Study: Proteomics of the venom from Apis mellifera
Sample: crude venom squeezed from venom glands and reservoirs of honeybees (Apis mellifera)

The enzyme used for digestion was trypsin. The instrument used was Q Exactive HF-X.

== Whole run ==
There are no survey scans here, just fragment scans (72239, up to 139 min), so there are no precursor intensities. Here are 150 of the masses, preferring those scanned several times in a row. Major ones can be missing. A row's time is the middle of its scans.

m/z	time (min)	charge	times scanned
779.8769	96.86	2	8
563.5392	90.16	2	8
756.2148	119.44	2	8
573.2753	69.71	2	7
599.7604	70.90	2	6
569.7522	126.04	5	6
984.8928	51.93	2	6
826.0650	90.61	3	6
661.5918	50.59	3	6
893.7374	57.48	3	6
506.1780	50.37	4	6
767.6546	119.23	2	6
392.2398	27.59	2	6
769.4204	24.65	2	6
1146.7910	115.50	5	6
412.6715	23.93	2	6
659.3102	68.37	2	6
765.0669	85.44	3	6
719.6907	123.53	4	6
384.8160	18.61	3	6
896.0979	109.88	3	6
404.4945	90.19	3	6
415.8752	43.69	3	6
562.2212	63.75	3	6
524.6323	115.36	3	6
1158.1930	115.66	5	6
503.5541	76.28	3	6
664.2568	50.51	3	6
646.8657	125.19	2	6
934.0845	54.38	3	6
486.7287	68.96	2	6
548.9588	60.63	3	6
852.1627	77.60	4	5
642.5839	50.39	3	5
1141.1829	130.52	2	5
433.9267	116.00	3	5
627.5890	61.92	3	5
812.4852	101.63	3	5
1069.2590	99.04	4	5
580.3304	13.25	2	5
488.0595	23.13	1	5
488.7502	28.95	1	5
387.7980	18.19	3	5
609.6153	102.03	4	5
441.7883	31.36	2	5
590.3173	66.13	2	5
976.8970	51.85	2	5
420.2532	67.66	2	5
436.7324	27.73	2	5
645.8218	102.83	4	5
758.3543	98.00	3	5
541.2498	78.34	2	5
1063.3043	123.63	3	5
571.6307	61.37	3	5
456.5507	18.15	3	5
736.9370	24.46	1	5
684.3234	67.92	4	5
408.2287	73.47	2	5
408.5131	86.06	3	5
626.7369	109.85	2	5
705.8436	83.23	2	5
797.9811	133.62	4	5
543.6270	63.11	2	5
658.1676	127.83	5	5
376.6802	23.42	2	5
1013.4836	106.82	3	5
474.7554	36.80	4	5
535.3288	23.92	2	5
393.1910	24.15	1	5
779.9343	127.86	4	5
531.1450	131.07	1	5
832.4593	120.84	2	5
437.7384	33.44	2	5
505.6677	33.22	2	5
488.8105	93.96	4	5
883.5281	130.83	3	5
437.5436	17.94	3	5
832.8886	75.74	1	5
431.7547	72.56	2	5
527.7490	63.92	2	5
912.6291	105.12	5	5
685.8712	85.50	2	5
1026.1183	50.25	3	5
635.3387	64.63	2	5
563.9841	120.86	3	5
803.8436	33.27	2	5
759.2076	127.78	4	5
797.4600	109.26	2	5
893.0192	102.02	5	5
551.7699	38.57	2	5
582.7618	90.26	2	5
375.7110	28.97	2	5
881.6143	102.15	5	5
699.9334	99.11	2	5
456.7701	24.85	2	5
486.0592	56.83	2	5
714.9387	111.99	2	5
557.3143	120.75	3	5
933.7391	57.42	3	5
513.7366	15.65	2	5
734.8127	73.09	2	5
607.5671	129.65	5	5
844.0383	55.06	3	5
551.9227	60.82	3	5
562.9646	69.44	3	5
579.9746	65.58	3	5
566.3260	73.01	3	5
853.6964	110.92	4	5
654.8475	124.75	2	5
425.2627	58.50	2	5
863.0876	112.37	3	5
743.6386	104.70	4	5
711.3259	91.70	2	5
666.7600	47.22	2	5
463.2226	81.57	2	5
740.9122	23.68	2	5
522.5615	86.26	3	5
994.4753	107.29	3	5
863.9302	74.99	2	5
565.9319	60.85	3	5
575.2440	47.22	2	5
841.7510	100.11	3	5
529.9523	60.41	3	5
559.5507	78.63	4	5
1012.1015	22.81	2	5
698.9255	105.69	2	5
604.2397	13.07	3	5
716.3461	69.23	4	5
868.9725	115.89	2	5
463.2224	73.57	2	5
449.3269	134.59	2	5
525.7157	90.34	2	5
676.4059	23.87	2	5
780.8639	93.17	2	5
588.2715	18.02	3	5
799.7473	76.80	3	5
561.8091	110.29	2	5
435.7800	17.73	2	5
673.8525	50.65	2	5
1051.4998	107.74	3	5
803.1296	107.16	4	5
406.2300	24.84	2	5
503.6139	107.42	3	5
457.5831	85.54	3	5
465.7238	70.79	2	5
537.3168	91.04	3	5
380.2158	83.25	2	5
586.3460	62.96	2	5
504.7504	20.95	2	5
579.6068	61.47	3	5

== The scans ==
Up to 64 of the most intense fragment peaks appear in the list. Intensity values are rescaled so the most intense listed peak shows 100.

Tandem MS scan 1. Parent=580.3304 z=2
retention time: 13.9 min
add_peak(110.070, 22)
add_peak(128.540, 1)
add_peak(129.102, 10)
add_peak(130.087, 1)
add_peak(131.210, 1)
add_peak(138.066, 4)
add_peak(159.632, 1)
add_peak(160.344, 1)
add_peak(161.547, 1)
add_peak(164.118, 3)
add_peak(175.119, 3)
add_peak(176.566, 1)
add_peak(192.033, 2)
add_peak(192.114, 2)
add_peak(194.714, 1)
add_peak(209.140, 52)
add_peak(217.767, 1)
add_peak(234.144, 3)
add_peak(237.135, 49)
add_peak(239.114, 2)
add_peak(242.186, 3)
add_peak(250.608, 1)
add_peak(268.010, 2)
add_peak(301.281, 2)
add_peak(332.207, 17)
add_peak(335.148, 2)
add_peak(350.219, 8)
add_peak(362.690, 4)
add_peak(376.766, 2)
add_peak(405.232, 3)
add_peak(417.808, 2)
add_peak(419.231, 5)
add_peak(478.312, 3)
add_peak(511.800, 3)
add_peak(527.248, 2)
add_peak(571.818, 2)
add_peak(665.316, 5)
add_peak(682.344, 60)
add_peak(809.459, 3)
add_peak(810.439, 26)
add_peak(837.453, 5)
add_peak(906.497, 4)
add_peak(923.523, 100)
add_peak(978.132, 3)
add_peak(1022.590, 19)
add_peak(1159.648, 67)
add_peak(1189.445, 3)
Annotation: 110.070 -> immonium H, 175.119 -> y1, 209.140 -> a2, 237.135 -> b2, 242.186 -> internal IK, 332.207 -> b3-H2O, 335.148 -> y2, 350.219 -> b3, 478.312 -> b4, 511.800 -> y8²⁺, 571.818 -> prec-NH3²⁺, 665.316 -> y5-NH3, 682.344 -> y5, 810.439 -> y6, 906.497 -> y7-NH3, 923.523 -> y7, 1022.590 -> y8, 1159.648 -> prec
Best hit: HVIKPHIC(cam)R
How sure: very high, 99%
Protein: Mast cell degranulating peptide (P01499)

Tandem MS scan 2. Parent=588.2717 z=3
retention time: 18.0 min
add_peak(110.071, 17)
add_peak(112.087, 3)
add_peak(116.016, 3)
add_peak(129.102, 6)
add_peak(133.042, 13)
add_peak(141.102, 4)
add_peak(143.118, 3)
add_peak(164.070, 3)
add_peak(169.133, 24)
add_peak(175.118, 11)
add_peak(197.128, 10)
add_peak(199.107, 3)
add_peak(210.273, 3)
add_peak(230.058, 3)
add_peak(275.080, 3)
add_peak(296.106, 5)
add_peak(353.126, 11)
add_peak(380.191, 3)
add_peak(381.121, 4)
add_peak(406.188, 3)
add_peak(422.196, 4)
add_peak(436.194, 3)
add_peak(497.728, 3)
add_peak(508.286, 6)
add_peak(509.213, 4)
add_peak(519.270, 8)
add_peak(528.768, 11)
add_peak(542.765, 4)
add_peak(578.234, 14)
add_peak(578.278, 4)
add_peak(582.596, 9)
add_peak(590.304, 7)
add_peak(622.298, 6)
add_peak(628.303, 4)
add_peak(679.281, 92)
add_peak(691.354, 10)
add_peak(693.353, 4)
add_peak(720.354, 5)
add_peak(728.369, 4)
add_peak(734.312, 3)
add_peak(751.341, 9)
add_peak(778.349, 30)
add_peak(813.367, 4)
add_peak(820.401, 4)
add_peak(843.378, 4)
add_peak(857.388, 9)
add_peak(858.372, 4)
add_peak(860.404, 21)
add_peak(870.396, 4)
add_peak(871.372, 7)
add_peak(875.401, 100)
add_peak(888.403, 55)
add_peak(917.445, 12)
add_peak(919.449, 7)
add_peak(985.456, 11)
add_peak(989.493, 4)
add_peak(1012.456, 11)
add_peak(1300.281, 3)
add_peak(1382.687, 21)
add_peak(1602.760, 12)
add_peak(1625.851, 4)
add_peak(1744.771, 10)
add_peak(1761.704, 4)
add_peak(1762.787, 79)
Annotation: 110.071 -> immonium H, 112.087 -> immonium R-NH3, 133.042 -> immonium C(cam), 169.133 -> internal PV-CO, 175.118 -> y1, 197.128 -> internal PV, 275.080 -> internal GC(cam)G, 353.126 -> a2, 380.191 -> internal LEH, 381.121 -> b2, 436.194 -> b6-NH3²⁺, 497.728 -> y9-H2O²⁺, 508.286 -> internal KLEH, 509.213 -> b3, 542.765 -> b8²⁺, 578.234 -> y5, 582.596 -> prec-NH3³⁺, 622.298 -> b4, 679.281 -> y6, 734.312 -> b5-NH3, 751.341 -> b5, 778.349 -> y7, 857.388 -> y8-H2O, 858.372 -> y8-NH3, 860.404 -> a6, 870.396 -> b6-H2O, 871.372 -> b6-NH3, 875.401 -> y8, 888.403 -> b6, 985.456 -> b7, 1012.456 -> y9, 1382.687 -> y12, 1762.787 -> prec
Best hit: (cam)-C(cam)YKLEHPVTGC(cam)GER
How sure: moderate, 70%
Next best: C(cam)YK(cam)LEHPVTGC(cam)GER, very low, 5%
Protein: Phospholipase A2 (P00630), if the peptide is right

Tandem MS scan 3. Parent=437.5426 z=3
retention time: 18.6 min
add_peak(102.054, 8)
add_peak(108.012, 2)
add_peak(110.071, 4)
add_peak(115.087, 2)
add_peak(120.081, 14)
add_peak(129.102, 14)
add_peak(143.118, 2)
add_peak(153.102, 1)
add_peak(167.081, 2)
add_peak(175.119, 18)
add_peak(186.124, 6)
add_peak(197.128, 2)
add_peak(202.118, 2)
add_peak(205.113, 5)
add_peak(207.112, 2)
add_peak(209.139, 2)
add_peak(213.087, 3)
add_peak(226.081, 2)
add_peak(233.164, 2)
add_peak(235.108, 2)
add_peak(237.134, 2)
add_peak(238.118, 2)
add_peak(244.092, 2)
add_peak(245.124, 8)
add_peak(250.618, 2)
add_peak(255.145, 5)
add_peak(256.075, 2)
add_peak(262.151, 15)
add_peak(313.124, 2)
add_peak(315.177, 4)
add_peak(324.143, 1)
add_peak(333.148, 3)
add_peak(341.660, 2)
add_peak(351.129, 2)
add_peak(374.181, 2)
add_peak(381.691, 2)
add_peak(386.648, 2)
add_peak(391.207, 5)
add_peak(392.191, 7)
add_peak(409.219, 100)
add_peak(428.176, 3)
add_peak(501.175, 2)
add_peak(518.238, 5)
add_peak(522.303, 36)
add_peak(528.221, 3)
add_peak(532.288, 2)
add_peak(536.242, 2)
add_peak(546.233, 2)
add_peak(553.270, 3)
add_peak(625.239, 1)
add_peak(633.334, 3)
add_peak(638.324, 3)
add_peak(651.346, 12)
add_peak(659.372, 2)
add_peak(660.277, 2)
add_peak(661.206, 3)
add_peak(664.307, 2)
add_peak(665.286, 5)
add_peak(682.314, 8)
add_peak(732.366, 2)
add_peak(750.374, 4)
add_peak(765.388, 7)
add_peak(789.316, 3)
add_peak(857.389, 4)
Annotation: 102.054 -> immonium E, 120.081 -> immonium F, 175.119 -> y1, 186.124 -> b2, 205.113 -> y3²⁺, 207.112 -> internal FS-CO, 226.081 -> internal NE-H2O, 235.108 -> internal FS, 244.092 -> internal NE, 245.124 -> y2-NH3, 262.151 -> y2, 386.648 -> b7-NH3²⁺, 391.207 -> y3-H2O, 392.191 -> y3-NH3, 409.219 -> y3, 518.238 -> a5, 522.303 -> y4, 528.221 -> b5-H2O, 546.233 -> b5, 633.334 -> y5-H2O, 651.346 -> y5, 660.277 -> b6, 765.388 -> y6, 789.316 -> b7
Best hit: GKC(cam)P(ox)SNEIFSR
How sure: moderate, 70%
Protein: Allergen Api m 6.03 / Api m 6.04 (P83563), if the peptide is right

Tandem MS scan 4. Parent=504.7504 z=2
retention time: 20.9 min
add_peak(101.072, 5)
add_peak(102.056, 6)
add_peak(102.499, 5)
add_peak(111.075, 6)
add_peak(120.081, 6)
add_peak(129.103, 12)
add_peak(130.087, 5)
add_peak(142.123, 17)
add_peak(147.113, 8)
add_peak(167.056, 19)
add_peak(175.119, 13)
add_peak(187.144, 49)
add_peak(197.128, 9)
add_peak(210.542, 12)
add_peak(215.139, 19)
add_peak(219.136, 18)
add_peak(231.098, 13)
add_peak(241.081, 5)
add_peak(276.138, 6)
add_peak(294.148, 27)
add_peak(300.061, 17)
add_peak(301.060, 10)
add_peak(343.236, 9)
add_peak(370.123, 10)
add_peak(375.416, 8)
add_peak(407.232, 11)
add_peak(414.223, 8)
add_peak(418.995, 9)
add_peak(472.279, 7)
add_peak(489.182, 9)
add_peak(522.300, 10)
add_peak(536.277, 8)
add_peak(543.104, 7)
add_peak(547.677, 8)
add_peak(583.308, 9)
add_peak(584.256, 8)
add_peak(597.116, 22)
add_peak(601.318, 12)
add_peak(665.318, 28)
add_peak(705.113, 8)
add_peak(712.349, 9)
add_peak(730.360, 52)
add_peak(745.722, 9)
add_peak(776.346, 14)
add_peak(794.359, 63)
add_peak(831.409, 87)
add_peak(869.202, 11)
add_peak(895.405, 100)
Annotation: 102.056 -> immonium E, 129.103 -> y1-H2O, 130.087 -> y1-NH3, 147.113 -> y1, 187.144 -> a2, 197.128 -> b2-H2O, 215.139 -> b2, 231.098 -> internal TE, 276.138 -> y2-H2O, 294.148 -> y2, 343.236 -> y3-CH4SO, 407.232 -> y3, 472.279 -> y4-CH4SO, 489.182 -> internal TEEE, 536.277 -> y4, 584.256 -> b5-H2O, 601.318 -> y5-CH4SO, 665.318 -> y5, 730.360 -> y6-CH4SO, 776.346 -> y6-H2O, 794.359 -> y6, 831.409 -> y7-CH4SO, 895.405 -> y7
Best hit: ITEEELM(ox)K
How sure: very high, 99%
Protein: Omega-conotoxin-like protein 1 (H9KQJ7)

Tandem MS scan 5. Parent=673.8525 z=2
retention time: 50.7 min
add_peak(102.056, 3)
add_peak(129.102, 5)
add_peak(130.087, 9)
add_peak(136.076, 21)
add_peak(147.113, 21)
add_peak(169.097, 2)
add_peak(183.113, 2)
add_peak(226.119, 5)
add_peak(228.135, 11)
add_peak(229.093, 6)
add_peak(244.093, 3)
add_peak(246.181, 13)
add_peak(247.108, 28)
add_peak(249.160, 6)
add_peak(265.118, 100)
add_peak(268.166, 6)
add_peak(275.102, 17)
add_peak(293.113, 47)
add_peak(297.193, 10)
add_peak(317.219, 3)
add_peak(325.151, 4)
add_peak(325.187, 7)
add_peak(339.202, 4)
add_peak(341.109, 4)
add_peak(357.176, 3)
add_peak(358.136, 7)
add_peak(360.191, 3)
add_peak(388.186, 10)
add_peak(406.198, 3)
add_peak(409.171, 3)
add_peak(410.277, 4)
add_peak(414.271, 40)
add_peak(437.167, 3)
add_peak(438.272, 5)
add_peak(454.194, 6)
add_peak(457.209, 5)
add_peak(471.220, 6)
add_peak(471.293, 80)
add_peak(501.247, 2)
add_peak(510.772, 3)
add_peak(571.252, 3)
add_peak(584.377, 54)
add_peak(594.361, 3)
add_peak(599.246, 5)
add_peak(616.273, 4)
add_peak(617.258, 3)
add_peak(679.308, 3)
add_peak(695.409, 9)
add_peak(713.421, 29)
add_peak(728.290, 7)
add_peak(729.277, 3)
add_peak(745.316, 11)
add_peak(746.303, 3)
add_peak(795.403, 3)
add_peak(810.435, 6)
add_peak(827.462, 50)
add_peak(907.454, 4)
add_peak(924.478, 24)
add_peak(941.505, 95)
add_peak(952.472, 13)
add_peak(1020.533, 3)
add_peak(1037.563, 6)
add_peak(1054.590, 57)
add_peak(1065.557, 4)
Annotation: 102.056 -> a1, 129.102 -> y1-H2O, 130.087 -> y1-NH3, 136.076 -> immonium Y, 147.113 -> y1, 169.097 -> internal PA, 226.119 -> internal GPA, 228.135 -> internal LN, 229.093 -> internal NN, 244.093 -> internal NE, 246.181 -> y2, 265.118 -> a2, 268.166 -> internal LGP, 275.102 -> b2-H2O, 293.113 -> b2, 317.219 -> y3, 325.187 -> internal GPAV, 339.202 -> internal LGPA, 357.176 -> internal NEL, 358.136 -> internal NNE, 388.186 -> b3-H2O, 406.198 -> b3, 414.271 -> y4, 471.220 -> internal LNNE, 471.293 -> y5, 584.377 -> y6, 616.273 -> b5-H2O, 617.258 -> b5-NH3, 695.409 -> y7-H2O, 713.421 -> y7, 745.316 -> b6-H2O, 746.303 -> b6-NH3, 810.435 -> y8-NH3, 827.462 -> y8, 924.478 -> y9-NH3, 941.505 -> y9, 1037.563 -> y10-NH3, 1054.590 -> y10
Best hit: EYLNNELGPAVK
How sure: very high, 99%
Protein: Hyaluronidase (Q08169)

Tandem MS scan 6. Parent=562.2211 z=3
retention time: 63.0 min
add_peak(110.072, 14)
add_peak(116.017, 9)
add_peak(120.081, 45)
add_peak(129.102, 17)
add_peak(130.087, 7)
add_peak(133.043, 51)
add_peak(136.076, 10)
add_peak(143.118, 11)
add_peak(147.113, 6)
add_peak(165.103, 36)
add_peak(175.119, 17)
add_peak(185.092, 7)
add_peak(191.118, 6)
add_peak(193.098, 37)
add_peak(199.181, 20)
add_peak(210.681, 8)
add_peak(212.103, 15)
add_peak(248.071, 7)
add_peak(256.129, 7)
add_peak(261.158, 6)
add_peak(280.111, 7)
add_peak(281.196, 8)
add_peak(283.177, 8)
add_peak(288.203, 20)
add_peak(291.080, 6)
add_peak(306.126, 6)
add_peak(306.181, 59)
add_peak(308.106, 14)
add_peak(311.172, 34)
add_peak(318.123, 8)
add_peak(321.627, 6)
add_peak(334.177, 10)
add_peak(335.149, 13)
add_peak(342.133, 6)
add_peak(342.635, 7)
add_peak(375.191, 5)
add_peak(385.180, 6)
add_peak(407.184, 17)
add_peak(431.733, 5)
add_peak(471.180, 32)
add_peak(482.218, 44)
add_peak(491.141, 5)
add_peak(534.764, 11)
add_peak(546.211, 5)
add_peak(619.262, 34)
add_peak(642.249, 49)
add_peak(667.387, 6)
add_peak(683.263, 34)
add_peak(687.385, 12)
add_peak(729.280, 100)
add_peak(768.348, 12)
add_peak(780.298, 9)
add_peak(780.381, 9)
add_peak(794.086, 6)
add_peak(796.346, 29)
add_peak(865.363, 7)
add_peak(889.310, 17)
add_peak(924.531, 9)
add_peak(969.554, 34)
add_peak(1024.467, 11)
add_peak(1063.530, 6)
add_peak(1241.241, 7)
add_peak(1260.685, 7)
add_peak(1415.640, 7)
Annotation: 110.072 -> immonium H, 120.081 -> immonium F, 133.043 -> immonium C(cam), 175.119 -> y1, 306.126 -> a2, 318.123 -> y2-NH3, 321.627 -> y4²⁺, 335.149 -> y2, 342.133 -> b5²⁺, 407.184 -> b3-CH4SO, 471.180 -> b3, 482.218 -> y3, 619.262 -> b5-CH4SO, 642.249 -> y4, 683.263 -> b5, 729.280 -> y5, 768.348 -> a6, 796.346 -> b6, 889.310 -> y6
Best hit: M(ox)WHPDLC(cam)SC(cam)FC(cam)R
How sure: high, 95%
Protein: Uncharacterized protein LOC408666 (408666, A0A7M7M3X6)

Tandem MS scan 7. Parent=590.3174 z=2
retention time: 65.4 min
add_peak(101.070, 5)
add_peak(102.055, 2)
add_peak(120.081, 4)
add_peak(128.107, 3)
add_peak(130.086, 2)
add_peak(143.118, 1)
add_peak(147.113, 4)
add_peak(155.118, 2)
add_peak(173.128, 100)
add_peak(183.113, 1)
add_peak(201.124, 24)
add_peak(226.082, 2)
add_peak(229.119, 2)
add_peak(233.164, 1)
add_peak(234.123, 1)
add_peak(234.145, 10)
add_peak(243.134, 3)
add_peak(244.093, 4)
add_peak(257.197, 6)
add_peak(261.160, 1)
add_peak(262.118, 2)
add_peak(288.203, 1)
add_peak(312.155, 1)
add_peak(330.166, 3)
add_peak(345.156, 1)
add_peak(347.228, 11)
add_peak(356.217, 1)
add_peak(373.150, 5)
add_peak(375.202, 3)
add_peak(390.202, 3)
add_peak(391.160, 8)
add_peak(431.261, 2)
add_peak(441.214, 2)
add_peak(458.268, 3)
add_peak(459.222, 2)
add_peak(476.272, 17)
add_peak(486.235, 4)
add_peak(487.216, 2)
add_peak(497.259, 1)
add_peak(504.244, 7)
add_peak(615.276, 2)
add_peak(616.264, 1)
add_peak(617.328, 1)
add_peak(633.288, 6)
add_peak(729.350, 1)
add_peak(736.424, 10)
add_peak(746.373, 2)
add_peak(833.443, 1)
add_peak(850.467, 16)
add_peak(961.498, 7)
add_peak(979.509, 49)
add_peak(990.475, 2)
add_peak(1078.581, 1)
Annotation: 102.055 -> immonium E, 120.081 -> immonium F, 130.086 -> y1-NH3, 147.113 -> y1, 173.128 -> a2, 183.113 -> b2-H2O, 201.124 -> b2, 226.082 -> internal EN-H2O, 229.119 -> internal VE, 233.164 -> internal FI-CO, 234.123 -> internal NF-CO, 234.145 -> y2, 243.134 -> internal IE, 244.093 -> internal EN, 261.160 -> internal FI, 262.118 -> internal NF, 312.155 -> b3-H2O, 330.166 -> b3, 347.228 -> y3, 356.217 -> internal IEL, 373.150 -> internal ENF-H2O, 375.202 -> internal NFI, 390.202 -> internal FIE, 391.160 -> internal ENF, 476.272 -> y4, 504.244 -> internal ENFI, 736.424 -> y6, 833.443 -> y7-NH3, 850.467 -> y7, 961.498 -> y8-H2O, 979.509 -> y8, 1078.581 -> y9
Best hit: TVENFIELSK
How sure: very high, 99%
Protein: Peptidyl-prolyl cis-trans isomerase (Ppib, A0A7M6UEA8)

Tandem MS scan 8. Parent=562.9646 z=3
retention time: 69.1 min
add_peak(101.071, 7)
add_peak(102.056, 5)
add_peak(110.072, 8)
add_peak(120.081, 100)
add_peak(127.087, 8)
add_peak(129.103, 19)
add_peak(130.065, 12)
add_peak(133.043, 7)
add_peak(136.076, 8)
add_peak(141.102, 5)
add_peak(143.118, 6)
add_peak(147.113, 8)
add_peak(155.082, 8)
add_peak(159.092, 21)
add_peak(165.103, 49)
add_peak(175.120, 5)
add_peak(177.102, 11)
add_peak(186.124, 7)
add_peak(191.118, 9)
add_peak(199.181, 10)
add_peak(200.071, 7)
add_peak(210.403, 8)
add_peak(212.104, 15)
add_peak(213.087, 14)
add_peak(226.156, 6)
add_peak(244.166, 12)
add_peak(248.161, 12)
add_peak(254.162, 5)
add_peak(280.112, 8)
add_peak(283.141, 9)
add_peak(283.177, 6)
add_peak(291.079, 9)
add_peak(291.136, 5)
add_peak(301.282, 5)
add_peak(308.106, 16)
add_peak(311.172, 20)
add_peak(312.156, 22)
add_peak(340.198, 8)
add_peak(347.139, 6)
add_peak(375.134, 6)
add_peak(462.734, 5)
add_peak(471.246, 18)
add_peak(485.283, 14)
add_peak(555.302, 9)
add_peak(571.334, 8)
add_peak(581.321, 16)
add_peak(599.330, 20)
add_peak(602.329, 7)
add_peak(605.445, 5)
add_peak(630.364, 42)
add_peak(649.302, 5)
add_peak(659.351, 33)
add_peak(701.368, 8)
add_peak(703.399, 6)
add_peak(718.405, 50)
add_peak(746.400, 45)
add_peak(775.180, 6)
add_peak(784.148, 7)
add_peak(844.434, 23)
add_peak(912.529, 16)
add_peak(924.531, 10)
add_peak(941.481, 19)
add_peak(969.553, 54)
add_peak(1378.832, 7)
Annotation: 101.071 -> immonium Q, 120.081 -> immonium F, 129.103 -> y1-H2O, 147.113 -> y1, 226.156 -> y2-H2O, 244.166 -> y2, 254.162 -> b2, 283.141 -> internal PGQ, 340.198 -> y3-H2O, 462.734 -> y9-NH3²⁺, 471.246 -> y9²⁺, 571.334 -> a5, 581.321 -> b5-H2O, 599.330 -> b5, 602.329 -> y5, 659.351 -> y6, 718.405 -> a6, 746.400 -> b6, 844.434 -> y8, 941.481 -> y9
Best hit: RPFPTFPGQGPFNPK
How sure: very high, 99%
Protein: Abaecin (P15450)

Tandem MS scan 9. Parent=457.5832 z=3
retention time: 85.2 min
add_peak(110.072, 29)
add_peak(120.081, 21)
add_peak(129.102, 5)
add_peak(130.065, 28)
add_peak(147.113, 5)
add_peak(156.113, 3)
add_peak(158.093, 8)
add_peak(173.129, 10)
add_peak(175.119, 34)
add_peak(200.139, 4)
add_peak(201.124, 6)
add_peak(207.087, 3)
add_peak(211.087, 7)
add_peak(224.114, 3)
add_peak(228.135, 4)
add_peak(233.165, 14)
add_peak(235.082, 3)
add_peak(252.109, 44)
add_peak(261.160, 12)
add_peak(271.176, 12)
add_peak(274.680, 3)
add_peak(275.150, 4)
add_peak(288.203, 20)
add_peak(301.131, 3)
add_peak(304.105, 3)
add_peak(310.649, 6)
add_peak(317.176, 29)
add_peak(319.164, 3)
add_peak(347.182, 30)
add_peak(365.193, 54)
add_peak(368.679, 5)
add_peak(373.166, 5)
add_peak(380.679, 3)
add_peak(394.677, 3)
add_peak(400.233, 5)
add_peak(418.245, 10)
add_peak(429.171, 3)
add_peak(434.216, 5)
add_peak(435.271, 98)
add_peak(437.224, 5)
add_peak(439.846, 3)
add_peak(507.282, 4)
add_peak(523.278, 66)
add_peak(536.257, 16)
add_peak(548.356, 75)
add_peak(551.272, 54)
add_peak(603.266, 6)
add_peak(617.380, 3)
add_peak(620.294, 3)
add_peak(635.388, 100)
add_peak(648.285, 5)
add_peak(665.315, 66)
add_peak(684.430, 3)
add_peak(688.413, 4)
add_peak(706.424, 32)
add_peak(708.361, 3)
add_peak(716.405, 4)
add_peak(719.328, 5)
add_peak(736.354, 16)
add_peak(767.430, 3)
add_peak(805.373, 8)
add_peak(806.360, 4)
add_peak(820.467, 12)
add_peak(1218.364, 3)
Annotation: 110.072 -> immonium H, 120.081 -> immonium F, 158.093 -> y1-NH3, 173.129 -> internal SL-CO, 175.119 -> y1, 200.139 -> internal NL-CO, 201.124 -> internal SL, 224.114 -> a2, 228.135 -> internal NL, 233.165 -> internal LF-CO, 235.082 -> b2-NH3, 252.109 -> b2, 261.160 -> internal LF, 271.176 -> y2-NH3, 274.680 -> y4²⁺, 288.203 -> y2, 301.131 -> internal WN, 347.182 -> b3-H2O, 365.193 -> b3, 368.679 -> b6²⁺, 418.245 -> y3-NH3, 435.271 -> y3, 523.278 -> a4, 548.356 -> y4, 551.272 -> b4, 617.380 -> y5-H2O, 635.388 -> y5, 648.285 -> b5-NH3, 665.315 -> b5, 688.413 -> y6-H2O, 706.424 -> y6, 708.361 -> a6, 719.328 -> b6-NH3, 736.354 -> b6, 805.373 -> b7-H2O, 806.360 -> b7-NH3, 820.467 -> y7
Best hit: HNLWNASLFLR
How sure: very high, 99%
Protein: Phospholipase A2 (LOC724436, A0A7M7LKE8)

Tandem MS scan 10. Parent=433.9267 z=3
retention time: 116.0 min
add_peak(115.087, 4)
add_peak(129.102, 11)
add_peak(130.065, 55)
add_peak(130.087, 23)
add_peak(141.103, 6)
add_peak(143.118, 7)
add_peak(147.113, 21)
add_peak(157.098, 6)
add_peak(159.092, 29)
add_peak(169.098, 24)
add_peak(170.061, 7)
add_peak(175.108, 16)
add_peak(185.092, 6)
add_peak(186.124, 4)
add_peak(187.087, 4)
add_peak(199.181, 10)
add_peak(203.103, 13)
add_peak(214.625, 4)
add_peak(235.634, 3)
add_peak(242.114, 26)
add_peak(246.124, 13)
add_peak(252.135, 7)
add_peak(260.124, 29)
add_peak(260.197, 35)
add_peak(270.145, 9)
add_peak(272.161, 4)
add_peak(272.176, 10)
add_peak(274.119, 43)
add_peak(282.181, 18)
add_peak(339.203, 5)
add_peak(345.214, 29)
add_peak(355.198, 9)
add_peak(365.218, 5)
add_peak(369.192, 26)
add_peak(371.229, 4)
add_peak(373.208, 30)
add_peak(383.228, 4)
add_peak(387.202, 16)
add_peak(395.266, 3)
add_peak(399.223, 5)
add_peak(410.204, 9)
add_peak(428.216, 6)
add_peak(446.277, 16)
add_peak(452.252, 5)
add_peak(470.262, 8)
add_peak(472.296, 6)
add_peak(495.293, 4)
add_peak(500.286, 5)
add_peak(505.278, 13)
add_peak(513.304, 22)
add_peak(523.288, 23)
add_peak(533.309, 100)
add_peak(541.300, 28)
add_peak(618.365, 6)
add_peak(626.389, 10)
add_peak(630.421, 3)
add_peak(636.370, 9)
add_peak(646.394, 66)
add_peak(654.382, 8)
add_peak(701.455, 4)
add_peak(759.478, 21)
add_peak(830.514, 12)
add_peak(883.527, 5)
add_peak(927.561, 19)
Annotation: 129.102 -> y1-H2O, 130.087 -> y1-NH3, 141.103 -> internal PA-CO, 147.113 -> y1, 159.092 -> immonium W, 169.098 -> internal PA, 175.108 -> a2, 185.092 -> b2-H2O, 203.103 -> b2, 242.114 -> b3-H2O, 246.124 -> internal SW-CO, 260.124 -> b3, 260.197 -> y2, 272.161 -> internal TGL, 274.119 -> internal SW, 282.181 -> internal LPA, 339.203 -> internal GLPA, 345.214 -> a4, 355.198 -> b4-H2O, 369.192 -> internal ISW-H2O, 373.208 -> b4, 387.202 -> internal ISW, 395.266 -> internal LPAL, 446.277 -> y3, 452.252 -> b5-H2O, 470.262 -> b5, 500.286 -> internal LISW, 513.304 -> a6, 523.288 -> b6-H2O, 533.309 -> y4, 541.300 -> b6, 626.389 -> a7, 636.370 -> b7-H2O, 646.394 -> y5, 654.382 -> b7, 759.478 -> y6, 830.514 -> y7, 927.561 -> y8
Best hit: TTGLPALISWIK
How sure: very high, 99%
Protein: Melittin (MELT, P01501)

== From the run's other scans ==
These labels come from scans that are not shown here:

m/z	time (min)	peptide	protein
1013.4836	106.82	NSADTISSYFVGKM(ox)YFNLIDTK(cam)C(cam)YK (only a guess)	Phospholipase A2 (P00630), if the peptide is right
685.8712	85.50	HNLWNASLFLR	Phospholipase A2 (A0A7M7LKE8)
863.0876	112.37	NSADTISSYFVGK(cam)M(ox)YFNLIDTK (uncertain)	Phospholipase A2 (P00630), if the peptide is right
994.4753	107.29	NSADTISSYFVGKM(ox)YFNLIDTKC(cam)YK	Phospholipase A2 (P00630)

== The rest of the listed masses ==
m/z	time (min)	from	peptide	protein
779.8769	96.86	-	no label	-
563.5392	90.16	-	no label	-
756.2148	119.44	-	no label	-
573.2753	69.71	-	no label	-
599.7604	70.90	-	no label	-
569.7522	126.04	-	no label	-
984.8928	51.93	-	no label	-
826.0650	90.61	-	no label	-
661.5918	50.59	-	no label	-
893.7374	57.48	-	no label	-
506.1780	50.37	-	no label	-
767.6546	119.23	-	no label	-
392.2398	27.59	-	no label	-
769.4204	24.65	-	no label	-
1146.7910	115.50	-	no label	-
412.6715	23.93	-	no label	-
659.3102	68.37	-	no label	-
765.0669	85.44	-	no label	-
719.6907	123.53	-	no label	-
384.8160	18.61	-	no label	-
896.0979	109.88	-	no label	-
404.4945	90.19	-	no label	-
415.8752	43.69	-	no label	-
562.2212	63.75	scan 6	M(ox)WHPDLC(cam)SC(cam)FC(cam)R	Uncharacterized protein LOC408666 (A0A7M7M3X6)
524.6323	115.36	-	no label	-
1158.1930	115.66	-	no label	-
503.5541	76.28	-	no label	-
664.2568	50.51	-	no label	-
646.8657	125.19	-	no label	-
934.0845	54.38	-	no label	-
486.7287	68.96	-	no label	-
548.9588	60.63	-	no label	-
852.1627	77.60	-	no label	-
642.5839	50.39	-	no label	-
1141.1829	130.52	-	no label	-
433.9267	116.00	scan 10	TTGLPALISWIK	MELT
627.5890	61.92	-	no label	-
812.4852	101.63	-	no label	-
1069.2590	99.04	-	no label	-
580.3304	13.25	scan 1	HVIKPHIC(cam)R	Mast cell degranulating peptide (P01499)
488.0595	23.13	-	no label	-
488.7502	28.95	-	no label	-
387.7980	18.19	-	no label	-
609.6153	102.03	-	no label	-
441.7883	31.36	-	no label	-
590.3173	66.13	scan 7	TVENFIELSK	Ppib
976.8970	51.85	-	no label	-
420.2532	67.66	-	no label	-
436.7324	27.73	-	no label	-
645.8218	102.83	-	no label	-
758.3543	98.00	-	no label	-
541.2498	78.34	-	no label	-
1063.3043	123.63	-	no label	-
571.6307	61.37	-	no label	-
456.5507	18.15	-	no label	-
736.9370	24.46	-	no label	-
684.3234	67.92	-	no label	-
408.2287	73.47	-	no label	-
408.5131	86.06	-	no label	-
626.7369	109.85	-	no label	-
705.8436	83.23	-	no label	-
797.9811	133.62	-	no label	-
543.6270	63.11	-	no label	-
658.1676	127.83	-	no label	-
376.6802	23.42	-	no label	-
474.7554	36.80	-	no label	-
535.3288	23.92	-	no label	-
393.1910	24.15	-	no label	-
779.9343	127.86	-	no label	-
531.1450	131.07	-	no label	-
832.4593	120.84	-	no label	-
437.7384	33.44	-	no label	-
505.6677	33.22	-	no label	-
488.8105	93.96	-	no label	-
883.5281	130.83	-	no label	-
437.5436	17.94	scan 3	GKC(cam)P(ox)SNEIFSR (uncertain)	Allergen Api m 6.03 / Api m 6.04 (P83563), if the peptide is right
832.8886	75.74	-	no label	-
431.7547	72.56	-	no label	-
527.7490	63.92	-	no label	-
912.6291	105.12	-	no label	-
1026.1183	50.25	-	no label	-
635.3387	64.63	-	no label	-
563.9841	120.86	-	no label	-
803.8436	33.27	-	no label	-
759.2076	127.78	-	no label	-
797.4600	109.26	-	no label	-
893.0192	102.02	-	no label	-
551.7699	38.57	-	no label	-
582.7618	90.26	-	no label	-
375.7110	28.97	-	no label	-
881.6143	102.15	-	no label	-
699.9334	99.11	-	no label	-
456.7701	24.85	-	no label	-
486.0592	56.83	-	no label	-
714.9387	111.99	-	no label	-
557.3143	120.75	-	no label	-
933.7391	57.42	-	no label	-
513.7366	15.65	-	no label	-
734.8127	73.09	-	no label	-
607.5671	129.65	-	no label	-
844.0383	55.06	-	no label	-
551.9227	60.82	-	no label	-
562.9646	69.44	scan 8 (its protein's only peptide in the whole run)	RPFPTFPGQGPFNPK	Abaecin (P15450) (rests on one peptide)
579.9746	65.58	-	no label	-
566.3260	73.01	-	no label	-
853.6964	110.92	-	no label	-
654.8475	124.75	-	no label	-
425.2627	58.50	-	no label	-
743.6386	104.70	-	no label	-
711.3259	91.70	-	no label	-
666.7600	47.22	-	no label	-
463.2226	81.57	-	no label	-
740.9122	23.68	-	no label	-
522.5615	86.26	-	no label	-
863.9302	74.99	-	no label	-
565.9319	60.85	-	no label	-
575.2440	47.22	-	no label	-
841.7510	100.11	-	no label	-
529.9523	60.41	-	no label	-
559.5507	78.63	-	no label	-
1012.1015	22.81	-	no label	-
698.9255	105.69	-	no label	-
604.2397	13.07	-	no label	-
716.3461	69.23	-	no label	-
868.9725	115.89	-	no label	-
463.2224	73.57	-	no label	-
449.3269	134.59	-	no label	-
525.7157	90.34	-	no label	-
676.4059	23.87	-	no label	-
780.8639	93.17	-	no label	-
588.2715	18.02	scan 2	(cam)-C(cam)YKLEHPVTGC(cam)GER (uncertain)	Phospholipase A2 (P00630), if the peptide is right
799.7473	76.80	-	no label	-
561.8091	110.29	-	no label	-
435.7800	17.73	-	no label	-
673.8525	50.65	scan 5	EYLNNELGPAVK	Hyaluronidase (Q08169)
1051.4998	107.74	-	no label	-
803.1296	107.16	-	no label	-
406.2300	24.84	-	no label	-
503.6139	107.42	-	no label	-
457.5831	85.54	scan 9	HNLWNASLFLR	Phospholipase A2 (A0A7M7LKE8)
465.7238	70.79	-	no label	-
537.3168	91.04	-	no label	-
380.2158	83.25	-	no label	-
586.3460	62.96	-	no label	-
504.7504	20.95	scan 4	ITEEELM(ox)K	Omega-conotoxin-like protein 1 (H9KQJ7)
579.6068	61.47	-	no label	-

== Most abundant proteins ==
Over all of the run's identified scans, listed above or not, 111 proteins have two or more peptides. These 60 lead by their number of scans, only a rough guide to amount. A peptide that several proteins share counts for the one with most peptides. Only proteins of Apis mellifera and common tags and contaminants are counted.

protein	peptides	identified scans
Phospholipase A2 (P00630)	54	1201
Melittin (MELT, P01501)	16	809
Allergen Api m 6.03 / Api m 6.04 (P83563)	21	222
Trypsin (P00761, Sus scrofa), a common contaminant	18	203
Hyaluronidase (Q08169)	32	181
Secapin-2 (I1VC85)	2	154
Icarapin-like (Q5BLY4)	13	152
Venom acid phosphatase Acph-1 (Q5BLY5)	25	138
Venom dipeptidyl peptidase 4 (B2D0J4)	41	123
Mast cell degranulating peptide (P01499)	6	108
Apamin (P01500)	11	83
Major royal jelly protein 9 (Mrjp9, A0A7M6W880)	24	79
Prosaposin isoform X1 (408808, A0A7M7GQ60)	31	75
Uncharacterized protein LOC408666 (408666, A0A7M7M3X6)	17	64
Phospholipase A2 (LOC724436, A0A7M7LKE8)	9	62
Venom carboxylesterase-6 (B2D0J5)	18	61
Major royal jelly protein 8 (Mrjp8, A0A8U1C100)	20	47
Keratin, type II cytoskeletal 1 (KRT1, P04264, Homo sapiens), a common contaminant	18	37
Peptidyl-prolyl cis-trans isomerase (Ppib, A0A7M6UEA8)	14	31
Nucleobindin-2 (LOC408600, A0A7M7III5)	12	31
Keratin, type I cytoskeletal 9 (KRT9, P35527, Homo sapiens), a common contaminant	15	29
Endoplasmic reticulum resident protein 29 (724341, A0A7M7LSQ8)	9	27
Cysteine proteinase CG12163 isoform X2 (408851, A0A7M7R6H0)	15	21
Uncharacterized protein LOC100577054 isoform X1 (LOC100577054, A0A7M7L6C1)	6	21
Transferrin (Tsf1, Q86PH6)	16	20
Superoxide dismutase [Cu-Zn] (409398, A0A7M6UDS2)	6	19
lysozyme (LOC113218576, R4TRB9)	6	18
Omega-conotoxin-like protein 1 (H9KQJ7)	2	16
chitinase (LOC408874, A0A7M7MKK8)	10	15
CLIP domain-containing serine protease (550671, A0A7M7GM85)	8	14
C1q-like venom protein (C1q-VP, B8Y9E0)	3	13
Chitinase-like protein EN03 isoform X1 (LOC413324, A0A7M7IRR6)	8	12
Uncharacterized protein LOC100577847 isoform X1 (100577847, A0A7M7GBM8)	6	12
Venom serine carboxypeptidase (C9WMM5)	5	12
Tertiapin (P56587)	2	12
glutathione transferase (LOC552283, A0A7M7L0F8)	8	11
acid phosphatase (725215, A0A7M7H3H4)	7	11
Keratin, type II cytoskeletal 2 epidermal (KRT2, P35908, Homo sapiens), a common contaminant	8	10
Actin related protein 1 (406122, A0A7M6UW32)	6	10
Odorant binding protein 14 precursor (Obp14, A0A8U0WQC3)	6	10
Venom serine protease 34 (Q8MQS8)	6	9
Histone H4 (P91849)	4	9
Selenoprotein F (LOC410663, A0A7M7R4W3)	4	9
Uncharacterized protein LOC410975 isoform X3 (LOC410975, A0A7M7INF2)	7	8
Carboxypeptidase D isoform X1 (LOC724816, A0A7M7L386)	6	8
Protein disulfide-isomerase (LOC551435, A0A7M7SQD3)	6	8
peptidylglycine monooxygenase (LOC412898, A0A7M7R8U4)	6	8
DnaJ homolog shv (LOC552223, A0A7M7GXL7)	3	8
Glucosidase II subunit alpha (551205, A0A7M7IXJ7)	7	7
Uncharacterized protein LOC100577527 (100577527, A0A7M7GE53)	5	7
Neurofilament heavy polypeptide (LOC725960, A0A7M7FZR7)	4	7
Uncharacterized protein LOC725661 (LOC725661, A0A7M7G858)	4	7
Chymotrypsin inhibitor (P56682)	3	7
Phosphotransferase (LOC551005, A0A7M7LLV0)	6	6
Malate dehydrogenase (408950, A0A7M7R6T1)	4	6
Trypsin-5 isoform X1 (LOC102656186, A0A7M7IL03)	4	6
Superoxide dismutase [Cu-Zn] (A0A1B1JID1)	4	6
Chymotrypsin inhibitor (100576444, A0A7M7GAF4)	4	6
Endoplasmic reticulum chaperone BIP (Hsc70-3, A0A7M6URI6)	3	6
Protein D2 isoform X1 (408516, A0A7M7IWK8)	3	6